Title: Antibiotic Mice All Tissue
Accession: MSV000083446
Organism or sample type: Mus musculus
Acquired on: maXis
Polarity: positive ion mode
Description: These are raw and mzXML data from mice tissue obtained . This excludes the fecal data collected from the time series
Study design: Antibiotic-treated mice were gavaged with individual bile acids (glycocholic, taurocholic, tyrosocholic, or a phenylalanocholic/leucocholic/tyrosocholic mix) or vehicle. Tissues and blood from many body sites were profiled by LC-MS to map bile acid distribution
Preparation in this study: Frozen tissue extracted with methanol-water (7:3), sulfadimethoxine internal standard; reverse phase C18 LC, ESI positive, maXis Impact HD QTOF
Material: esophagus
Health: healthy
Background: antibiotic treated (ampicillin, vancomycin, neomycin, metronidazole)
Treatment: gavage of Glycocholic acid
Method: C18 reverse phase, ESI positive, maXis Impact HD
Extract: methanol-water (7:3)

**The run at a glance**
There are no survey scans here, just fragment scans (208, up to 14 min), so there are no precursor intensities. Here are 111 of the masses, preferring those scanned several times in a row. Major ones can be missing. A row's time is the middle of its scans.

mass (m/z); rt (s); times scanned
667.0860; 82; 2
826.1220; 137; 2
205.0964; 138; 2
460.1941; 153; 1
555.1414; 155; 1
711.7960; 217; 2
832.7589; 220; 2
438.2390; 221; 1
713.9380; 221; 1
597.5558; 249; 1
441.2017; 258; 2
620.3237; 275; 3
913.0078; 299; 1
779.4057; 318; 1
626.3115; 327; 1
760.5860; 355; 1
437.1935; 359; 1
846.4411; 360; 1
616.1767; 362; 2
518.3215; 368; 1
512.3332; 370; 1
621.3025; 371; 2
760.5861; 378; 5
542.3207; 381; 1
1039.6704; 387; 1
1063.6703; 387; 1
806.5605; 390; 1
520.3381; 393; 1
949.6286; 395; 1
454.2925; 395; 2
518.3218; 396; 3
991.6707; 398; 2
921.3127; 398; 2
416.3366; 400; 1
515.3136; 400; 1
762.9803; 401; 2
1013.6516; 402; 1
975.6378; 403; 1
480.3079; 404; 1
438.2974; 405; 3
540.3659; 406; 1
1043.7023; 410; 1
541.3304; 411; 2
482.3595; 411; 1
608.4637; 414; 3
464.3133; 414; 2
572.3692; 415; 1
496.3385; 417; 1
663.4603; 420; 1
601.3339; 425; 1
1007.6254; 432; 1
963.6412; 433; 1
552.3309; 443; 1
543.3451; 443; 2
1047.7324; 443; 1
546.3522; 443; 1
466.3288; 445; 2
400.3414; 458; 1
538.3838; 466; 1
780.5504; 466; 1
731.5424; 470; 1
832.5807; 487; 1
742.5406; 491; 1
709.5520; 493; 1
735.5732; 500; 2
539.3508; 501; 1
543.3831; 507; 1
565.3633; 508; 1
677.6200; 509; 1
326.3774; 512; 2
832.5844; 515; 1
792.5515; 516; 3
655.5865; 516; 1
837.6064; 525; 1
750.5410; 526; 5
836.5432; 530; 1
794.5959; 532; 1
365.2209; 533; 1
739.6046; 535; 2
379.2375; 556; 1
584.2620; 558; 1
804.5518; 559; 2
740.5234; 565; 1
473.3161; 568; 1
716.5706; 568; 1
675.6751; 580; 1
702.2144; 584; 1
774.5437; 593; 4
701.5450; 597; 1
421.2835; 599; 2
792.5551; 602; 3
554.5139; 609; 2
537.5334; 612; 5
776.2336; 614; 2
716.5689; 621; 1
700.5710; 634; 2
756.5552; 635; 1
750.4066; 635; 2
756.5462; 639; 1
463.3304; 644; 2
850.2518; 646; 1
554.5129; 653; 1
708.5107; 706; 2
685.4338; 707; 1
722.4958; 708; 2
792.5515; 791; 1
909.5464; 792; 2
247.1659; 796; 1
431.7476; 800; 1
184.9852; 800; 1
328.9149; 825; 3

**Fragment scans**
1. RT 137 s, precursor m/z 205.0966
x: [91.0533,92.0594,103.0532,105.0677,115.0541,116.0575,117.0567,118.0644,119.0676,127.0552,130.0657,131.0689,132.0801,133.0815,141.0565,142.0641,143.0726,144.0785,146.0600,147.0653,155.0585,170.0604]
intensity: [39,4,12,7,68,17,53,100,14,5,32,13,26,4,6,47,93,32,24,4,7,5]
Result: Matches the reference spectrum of Tryptophan. Formula C11H12N2O2, ion [M+H]+, structure NC(Cc1c[nH]c2ccccc12)C(=O)O. A positional isomer or stereoisomer could give the same spectrum.
Annotated peaks: 91.0533 C7H7+; 103.0532 C8H7+; 115.0541 C9H7+; 117.0567 C8H7N+•; 118.0644 C8H8N+ (*c1c[nH]c2ccccc12); 130.0657 C9H8N+ indolylmethyl (quinolinium); 132.0801 C9H10N+ (*Cc1c[nH]c2ccccc12); 142.0641 C10H8N+; 143.0726 C10H9N+•; 146.0600 C9H8NO+; 170.0604 C11H8NO+

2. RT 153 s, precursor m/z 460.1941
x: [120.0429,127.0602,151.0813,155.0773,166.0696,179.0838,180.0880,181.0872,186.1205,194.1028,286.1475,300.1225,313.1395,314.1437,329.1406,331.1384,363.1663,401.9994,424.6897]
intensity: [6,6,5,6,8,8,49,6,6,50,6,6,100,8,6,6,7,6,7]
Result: C20H25N7O6, seen as [M+H]+; assigned to 5-methyltetrahydrofolic acid, CN1c2c(nc(N)[nH]c2=O)NCC1CNc1ccc(C(=O)NC(CCC(=O)O)C(=O)O)cc1. Confidence 0.92.
Annotated peaks: 127.0602 C4H7N4O+; 179.0838 C14H11+; 180.0880 C7H10N5O+ (*C1CNc2nc(N)[nH]c(=O)c2N1C); 331.1384 C16H19N4O4+; 363.1663 C17H23N4O5+
Structure candidates for C20H25N7O6 [M+H]+, most likely first: 5-methyltetrahydrofolic acid, CN1c2c(nc(N)[nH]c2=O)NCC1CNc1ccc(C(=O)NC(CCC(=O)O)C(=O)O)cc1 0.92; none of these 0.08

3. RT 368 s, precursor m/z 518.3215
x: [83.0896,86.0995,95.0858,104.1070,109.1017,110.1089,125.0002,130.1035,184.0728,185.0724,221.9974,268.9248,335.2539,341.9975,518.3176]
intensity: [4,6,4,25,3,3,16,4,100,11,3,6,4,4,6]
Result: Level 3: LPC 18:3 | C26H48NO7P | [M+H]+.
Annotated peaks: 104.1070 C5H14NO+; 125.0002 C2H6O4P+; 518.3176 C26H49NO7P+ (precursor)

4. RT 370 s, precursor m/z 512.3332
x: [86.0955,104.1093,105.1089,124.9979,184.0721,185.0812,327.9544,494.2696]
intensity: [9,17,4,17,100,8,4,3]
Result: Tentatively the lipid LPC 16:0;O (C24H50NO8P, [M+H]+). This scan alone may not settle the call. Confidence 0.77.
Annotated peaks: 86.0955 C5H12N+; 185.0812 C9H13O4+

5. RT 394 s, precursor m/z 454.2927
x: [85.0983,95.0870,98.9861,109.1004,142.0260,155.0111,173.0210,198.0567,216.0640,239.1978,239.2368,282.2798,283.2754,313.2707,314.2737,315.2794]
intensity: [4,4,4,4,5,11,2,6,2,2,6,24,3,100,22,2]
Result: Lipid: LPE 16:0 (C21H44NO7P, [M+H]+).
Annotated peaks: 142.0260 C2H9NO4P+; 155.0111 C3H8O5P+; 239.2368 C16H31O+; 282.2798 C18H36NO+; 313.2707 C19H37O3+

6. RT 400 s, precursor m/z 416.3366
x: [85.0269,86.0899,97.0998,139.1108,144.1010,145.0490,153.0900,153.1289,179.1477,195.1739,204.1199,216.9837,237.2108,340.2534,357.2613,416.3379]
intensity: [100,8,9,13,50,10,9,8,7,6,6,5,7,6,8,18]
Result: acylcarnitine; CAR 16:0;O; C23H45NO5; [M+H]+. The places of the oxygens and of any double bond are not determined.
Annotated peaks: 97.0998 C7H13+; 139.1108 C9H15O+; 144.1010 C7H14NO2+; 145.0490 C6H9O4+; 153.0900 C9H13O2+; 195.1739 C13H23O+; 357.2613 C20H37O5+; 416.3379 C23H46NO5+ (precursor)

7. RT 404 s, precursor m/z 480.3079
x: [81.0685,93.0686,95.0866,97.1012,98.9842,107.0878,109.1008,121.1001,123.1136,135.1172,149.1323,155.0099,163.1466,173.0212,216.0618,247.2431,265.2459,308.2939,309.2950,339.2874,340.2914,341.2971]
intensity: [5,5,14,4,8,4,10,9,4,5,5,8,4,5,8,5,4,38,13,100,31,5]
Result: Lipid: LPE 18:1 (C23H46NO7P, [M+H]+). The chain is known only by its carbons and double bonds.
Annotated peaks: 81.0685 C6H9+; 93.0686 C7H9+; 98.9842 H4O4P+; 109.1008 C8H13+; 121.1001 C9H13+; 135.1172 C10H15+; 149.1323 C11H17+; 155.0099 C3H8O5P+; 173.0212 C3H10O6P+; 216.0618 C5H15NO6P+; 247.2431 C18H31+; 308.2939 C20H38NO+; 339.2874 C21H39O3+

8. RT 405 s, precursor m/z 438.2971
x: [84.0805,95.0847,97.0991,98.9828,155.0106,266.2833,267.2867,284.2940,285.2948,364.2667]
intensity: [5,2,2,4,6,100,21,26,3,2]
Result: C21H44NO6P, seen as [M+H]+: LPE O-16:1.
Annotated peaks: 84.0805 C5H10N+; 95.0847 C7H11+; 98.9828 H4O4P+; 155.0106 C3H8O5P+; 266.2833 C18H36N+; 284.2940 C18H38NO+

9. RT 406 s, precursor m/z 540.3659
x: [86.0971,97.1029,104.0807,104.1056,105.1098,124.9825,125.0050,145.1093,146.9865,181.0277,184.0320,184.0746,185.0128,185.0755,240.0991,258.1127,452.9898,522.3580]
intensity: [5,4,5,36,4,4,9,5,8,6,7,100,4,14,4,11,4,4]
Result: Tentatively the lipid LPC 18:0;O (C26H54NO8P, [M+H]+). This scan alone may not settle the call. Confidence 0.56.
Annotated peaks: 86.0971 C5H12N+; 104.1056 C5H14NO+; 240.0991 C8H19NO5P+

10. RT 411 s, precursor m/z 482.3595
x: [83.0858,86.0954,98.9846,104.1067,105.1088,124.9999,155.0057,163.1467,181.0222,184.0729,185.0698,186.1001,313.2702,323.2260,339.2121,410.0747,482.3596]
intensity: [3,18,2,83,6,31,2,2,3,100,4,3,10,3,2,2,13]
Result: C24H52NO6P, seen as [M+H]+: LPC O-16:0. Branching and the place of the chain on the backbone are not determined.
Annotated peaks: 86.0954 C5H12N+; 98.9846 H4O4P+; 104.1067 C5H14NO+; 124.9999 C2H6O4P+; 482.3596 C24H53NO6P+ (precursor)

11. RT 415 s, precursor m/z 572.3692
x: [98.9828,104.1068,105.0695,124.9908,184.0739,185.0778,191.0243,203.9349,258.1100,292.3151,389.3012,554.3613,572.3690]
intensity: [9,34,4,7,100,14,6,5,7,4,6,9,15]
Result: Fragments are those of a lysophosphatidylcholine. Mass fits LPC 22:4, C30H54NO7P, as [M+H]+.
Annotated peaks: 98.9828 H4O4P+; 104.1068 C5H14NO+; 105.0695 C8H9+; 389.3012 C25H41O3+; 554.3613 C30H53NO6P+; 572.3690 C30H55NO7P+ (precursor)

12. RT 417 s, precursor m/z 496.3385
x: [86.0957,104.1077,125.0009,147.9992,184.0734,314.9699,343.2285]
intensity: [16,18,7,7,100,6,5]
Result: Lipid: LPC 16:0 (C24H50NO7P, [M+H]+).
Annotated peaks: 86.0957 C5H12N+; 104.1077 C5H14NO+

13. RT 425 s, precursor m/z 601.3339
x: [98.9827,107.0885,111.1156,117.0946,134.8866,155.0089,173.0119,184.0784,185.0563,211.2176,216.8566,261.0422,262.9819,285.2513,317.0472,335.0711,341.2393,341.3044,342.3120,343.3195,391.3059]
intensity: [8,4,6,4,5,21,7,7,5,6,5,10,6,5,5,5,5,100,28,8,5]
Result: Probably LPI 18:0, C27H53O12P, as [M+H]+. Confidence 0.74.
Annotated peaks: 98.9827 H4O4P+; 111.1156 C8H15+; 155.0089 C3H8O5P+; 185.0563 C5H14O5P+; 335.0711 C9H20O11P+; 341.3044 C21H41O3+; 343.3195 C21H43O3+; 391.3059 C21H43O6+

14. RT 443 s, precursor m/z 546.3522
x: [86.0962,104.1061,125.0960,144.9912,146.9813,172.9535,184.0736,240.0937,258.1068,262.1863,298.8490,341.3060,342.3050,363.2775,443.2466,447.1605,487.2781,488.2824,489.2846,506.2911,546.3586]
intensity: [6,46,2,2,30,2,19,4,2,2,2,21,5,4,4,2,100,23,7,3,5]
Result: [M+Na]+ of C26H54NO7P. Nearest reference: LPC 18:0; the fit is partial.
Annotated peaks: 104.1061 C5H14NO+; 146.9813 C2H5NaO4P+; 341.3060 C21H41O3+; 487.2781 C23H45NaO7P+

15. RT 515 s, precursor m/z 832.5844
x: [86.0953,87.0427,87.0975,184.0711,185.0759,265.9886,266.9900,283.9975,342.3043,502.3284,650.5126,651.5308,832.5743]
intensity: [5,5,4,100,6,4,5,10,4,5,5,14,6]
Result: [M+H]+ of PC 40:7, C48H82NO8P (rule-based lipid annotation). Sum composition; the individual chains are not resolved.
Annotated peaks: 86.0953 C5H12N+; 87.0427 C4H7O2+; 502.3284 C26H49NO6P+; 832.5743 C48H83NO8P+ (precursor)

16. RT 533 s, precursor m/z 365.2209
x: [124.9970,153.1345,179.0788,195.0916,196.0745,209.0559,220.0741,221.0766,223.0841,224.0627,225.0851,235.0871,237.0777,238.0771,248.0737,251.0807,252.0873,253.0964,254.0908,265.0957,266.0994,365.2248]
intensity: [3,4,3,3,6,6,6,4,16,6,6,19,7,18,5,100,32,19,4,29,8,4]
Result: Tentatively 1-(methylamino)-4-(octylamino)anthracene-9,10-dione, CCCCCCCCNc1ccc(NC)c2c1C(=O)c1ccccc1C2=O or a related isomer (C23H28N2O2, [M+H]+). Confidence 0.52.
Annotated peaks: 196.0745 C13H10NO+; 220.0741 C15H10NO+; 235.0871 C15H11N2O+; 251.0807 C15H11N2O2+; 252.0873 C15H12N2O2+•; 253.0964 C15H13N2O2+; 265.0957 C16H13N2O2+; 365.2248 C23H29N2O2+ (precursor)
Structure candidates for C23H28N2O2 [M+H]+, most likely first: 1-(methylamino)-4-(octylamino)anthracene-9,10-dione, CCCCCCCCNc1ccc(NC)c2c1C(=O)c1ccccc1C2=O 0.35; 1-(2-ethylhexylamino)-4-(methylamino)anthracene-9,10-dione, CCCCC(CC)CNc1ccc(NC)c2c1C(=O)c1ccccc1C2=O 0.20; none of these 0.45

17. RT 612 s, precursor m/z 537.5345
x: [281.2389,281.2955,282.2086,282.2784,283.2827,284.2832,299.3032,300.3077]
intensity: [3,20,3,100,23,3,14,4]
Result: Tentatively N-[2-(hexadecanoylamino)ethyl]hexadecanamide, CCCCCCCCCCCCCCCC(=O)NCCNC(=O)CCCCCCCCCCCCCCC or a related isomer (C34H68N2O2, [M+H]+). Confidence 0.67.
Annotated peaks: 281.2955 C18H37N2+; 282.2784 C18H36NO+; 299.3032 C18H39N2O+

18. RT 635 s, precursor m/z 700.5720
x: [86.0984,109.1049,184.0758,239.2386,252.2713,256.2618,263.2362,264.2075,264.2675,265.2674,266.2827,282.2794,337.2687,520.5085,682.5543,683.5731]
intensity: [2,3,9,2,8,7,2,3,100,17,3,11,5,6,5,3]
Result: [M+H]+ of HexCer 18:1;O2/16:0, C40H77NO8 (rule-based lipid annotation).
Annotated peaks: 256.2618 C16H34NO+; 264.2675 C18H34N+; 282.2794 C18H36NO+; 520.5085 C34H66NO2+

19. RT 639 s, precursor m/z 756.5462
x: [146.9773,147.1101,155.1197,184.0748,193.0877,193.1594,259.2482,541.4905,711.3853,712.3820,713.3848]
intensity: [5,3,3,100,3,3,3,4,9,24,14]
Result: Probably PC 34:3, C42H78NO8P, as [M+H]+. Confidence 0.88.

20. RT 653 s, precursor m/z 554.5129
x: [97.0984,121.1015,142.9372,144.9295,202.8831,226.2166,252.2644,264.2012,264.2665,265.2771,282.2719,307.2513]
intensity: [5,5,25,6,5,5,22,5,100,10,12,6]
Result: Tentatively the lipid Cer 34:1;O3 (C34H67NO4, [M+H]+). Confidence 0.53.
Annotated peaks: 121.1015 C9H13+; 226.2166 C14H28NO+; 264.2665 C18H34N+

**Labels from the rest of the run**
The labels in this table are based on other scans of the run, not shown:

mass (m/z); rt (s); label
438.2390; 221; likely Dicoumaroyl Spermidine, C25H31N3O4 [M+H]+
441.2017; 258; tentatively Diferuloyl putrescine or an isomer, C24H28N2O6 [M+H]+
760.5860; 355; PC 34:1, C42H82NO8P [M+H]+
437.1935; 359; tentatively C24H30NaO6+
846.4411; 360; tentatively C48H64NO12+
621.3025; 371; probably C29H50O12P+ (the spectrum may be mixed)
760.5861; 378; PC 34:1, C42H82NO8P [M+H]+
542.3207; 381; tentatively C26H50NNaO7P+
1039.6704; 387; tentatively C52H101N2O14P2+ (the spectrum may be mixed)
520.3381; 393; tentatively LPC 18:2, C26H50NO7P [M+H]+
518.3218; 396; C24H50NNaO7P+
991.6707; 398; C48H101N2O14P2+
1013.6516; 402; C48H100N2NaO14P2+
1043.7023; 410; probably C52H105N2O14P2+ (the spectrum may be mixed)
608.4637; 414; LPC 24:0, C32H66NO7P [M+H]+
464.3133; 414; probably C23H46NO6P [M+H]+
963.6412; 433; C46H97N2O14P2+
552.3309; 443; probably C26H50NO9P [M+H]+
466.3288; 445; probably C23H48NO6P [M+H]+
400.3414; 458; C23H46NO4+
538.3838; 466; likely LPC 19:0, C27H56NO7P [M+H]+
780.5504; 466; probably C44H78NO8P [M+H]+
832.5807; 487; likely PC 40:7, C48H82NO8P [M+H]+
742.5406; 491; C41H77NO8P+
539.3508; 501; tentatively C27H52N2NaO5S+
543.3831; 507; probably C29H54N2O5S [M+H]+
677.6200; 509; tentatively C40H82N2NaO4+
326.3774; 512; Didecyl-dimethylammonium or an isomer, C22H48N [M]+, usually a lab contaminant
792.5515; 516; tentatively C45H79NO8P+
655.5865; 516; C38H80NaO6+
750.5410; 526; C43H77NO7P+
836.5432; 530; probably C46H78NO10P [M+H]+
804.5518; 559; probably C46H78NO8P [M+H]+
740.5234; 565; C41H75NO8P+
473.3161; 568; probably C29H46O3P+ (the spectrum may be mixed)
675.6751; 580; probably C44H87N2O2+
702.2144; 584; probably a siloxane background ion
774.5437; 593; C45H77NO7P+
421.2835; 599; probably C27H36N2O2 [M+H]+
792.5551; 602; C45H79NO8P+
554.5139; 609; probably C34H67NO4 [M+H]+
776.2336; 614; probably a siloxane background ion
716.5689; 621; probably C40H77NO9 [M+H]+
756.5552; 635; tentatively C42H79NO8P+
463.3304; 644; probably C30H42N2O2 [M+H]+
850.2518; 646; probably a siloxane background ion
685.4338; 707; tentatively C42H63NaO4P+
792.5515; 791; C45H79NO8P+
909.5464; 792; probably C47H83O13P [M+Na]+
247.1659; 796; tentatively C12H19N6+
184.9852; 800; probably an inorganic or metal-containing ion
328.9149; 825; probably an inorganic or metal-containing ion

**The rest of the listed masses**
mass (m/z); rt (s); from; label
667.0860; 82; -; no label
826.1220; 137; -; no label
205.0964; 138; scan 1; putatively Tryptophan, C11H12N2O2 [M+H]+
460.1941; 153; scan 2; 5-methyltetrahydrofolic acid, C20H25N7O6 [M+H]+
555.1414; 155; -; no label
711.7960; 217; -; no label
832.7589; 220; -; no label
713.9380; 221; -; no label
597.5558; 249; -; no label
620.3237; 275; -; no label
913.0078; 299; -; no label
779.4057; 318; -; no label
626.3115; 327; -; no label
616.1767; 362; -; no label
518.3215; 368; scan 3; LPC 18:3, C26H48NO7P [M+H]+
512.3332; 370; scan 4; tentatively LPC 16:0;O, C24H50NO8P [M+H]+
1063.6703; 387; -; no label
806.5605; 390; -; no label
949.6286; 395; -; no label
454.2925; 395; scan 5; LPE 16:0, C21H44NO7P [M+H]+
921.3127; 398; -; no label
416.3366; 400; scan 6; CAR 16:0;O, C23H45NO5 [M+H]+
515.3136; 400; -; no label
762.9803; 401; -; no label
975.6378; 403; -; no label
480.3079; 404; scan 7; LPE 18:1, C23H46NO7P [M+H]+
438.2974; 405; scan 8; putatively LPE O-16:1, C21H44NO6P [M+H]+
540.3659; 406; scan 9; tentatively LPC 18:0;O, C26H54NO8P [M+H]+
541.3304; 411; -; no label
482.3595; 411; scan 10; putatively LPC O-16:0, C24H52NO6P [M+H]+
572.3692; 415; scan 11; LPC 22:4, C30H54NO7P [M+H]+
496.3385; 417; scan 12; LPC 16:0, C24H50NO7P [M+H]+
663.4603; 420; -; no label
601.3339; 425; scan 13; likely LPI 18:0, C27H53O12P [M+H]+
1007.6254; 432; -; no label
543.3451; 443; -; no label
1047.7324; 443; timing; probably [2M+H]+ of the molecule that gives 546.3522 (tentatively LPC 18:0 or an isomer)
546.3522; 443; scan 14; tentatively LPC 18:0 or an isomer, C26H54NO7P [M+Na]+
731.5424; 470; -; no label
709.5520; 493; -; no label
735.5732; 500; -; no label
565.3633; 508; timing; probably [M+Na]+ of the molecule that gives 543.3831 (C29H54N2O5S)
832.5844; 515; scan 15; PC 40:7, C48H82NO8P [M+H]+
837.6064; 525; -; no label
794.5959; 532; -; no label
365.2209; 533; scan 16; tentatively 1-(methylamino)-4-(octylamino)anthracene-9,10-dione or an isomer, C23H28N2O2 [M+H]+, usually a lab contaminant
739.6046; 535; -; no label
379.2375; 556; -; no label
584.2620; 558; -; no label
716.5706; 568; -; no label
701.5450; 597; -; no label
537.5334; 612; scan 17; tentatively N-[2-(hexadecanoylamino)ethyl]hexadecanamide or an isomer, C34H68N2O2 [M+H]+, usually a lab contaminant
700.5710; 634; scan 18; HexCer 18:1;O2/16:0, C40H77NO8 [M+H]+
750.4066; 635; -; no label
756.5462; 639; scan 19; likely PC 34:3, C42H78NO8P [M+H]+
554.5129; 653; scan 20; tentatively Cer 34:1;O3, C34H67NO4 [M+H]+
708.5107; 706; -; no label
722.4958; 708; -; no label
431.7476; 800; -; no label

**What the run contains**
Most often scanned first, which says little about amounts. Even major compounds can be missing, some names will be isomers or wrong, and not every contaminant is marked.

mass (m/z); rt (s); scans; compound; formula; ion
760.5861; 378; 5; PC 34:1; C42H82NO8P; [M+H]+
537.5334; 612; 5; tentatively N-[2-(hexadecanoylamino)ethyl]hexadecanamide or an isomer, usually a lab contaminant; C34H68N2O2; [M+H]+
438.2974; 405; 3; putatively LPE O-16:1; C21H44NO6P; [M+H]+
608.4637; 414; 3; LPC 24:0; C32H66NO7P; [M+H]+
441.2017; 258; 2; tentatively Diferuloyl putrescine or an isomer; C24H28N2O6; [M+H]+
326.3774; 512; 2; Didecyl-dimethylammonium or an isomer, usually a lab contaminant; C22H48N; [M]+
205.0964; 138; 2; putatively Tryptophan; C11H12N2O2; [M+H]+
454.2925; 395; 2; LPE 16:0; C21H44NO7P; [M+H]+
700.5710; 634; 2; HexCer 18:1;O2/16:0; C40H77NO8; [M+H]+
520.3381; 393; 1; tentatively LPC 18:2; C26H50NO7P; [M+H]+
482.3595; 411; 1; putatively LPC O-16:0; C24H52NO6P; [M+H]+
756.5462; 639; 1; likely PC 34:3; C42H78NO8P; [M+H]+
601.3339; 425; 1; likely LPI 18:0; C27H53O12P; [M+H]+
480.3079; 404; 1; LPE 18:1; C23H46NO7P; [M+H]+
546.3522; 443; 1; tentatively LPC 18:0 or an isomer; C26H54NO7P; [M+Na]+
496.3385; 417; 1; LPC 16:0; C24H50NO7P; [M+H]+
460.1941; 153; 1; 5-methyltetrahydrofolic acid; C20H25N7O6; [M+H]+
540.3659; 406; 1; tentatively LPC 18:0;O; C26H54NO8P; [M+H]+
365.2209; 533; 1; tentatively 1-(methylamino)-4-(octylamino)anthracene-9,10-dione or an isomer, usually a lab contaminant; C23H28N2O2; [M+H]+
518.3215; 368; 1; LPC 18:3; C26H48NO7P; [M+H]+
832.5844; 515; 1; PC 40:7; C48H82NO8P; [M+H]+
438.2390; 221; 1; likely Dicoumaroyl Spermidine; C25H31N3O4; [M+H]+
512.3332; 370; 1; tentatively LPC 16:0;O; C24H50NO8P; [M+H]+
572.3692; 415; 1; LPC 22:4; C30H54NO7P; [M+H]+
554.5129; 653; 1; tentatively Cer 34:1;O3; C34H67NO4; [M+H]+
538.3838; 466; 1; likely LPC 19:0; C27H56NO7P; [M+H]+
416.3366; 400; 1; CAR 16:0;O; C23H45NO5; [M+H]+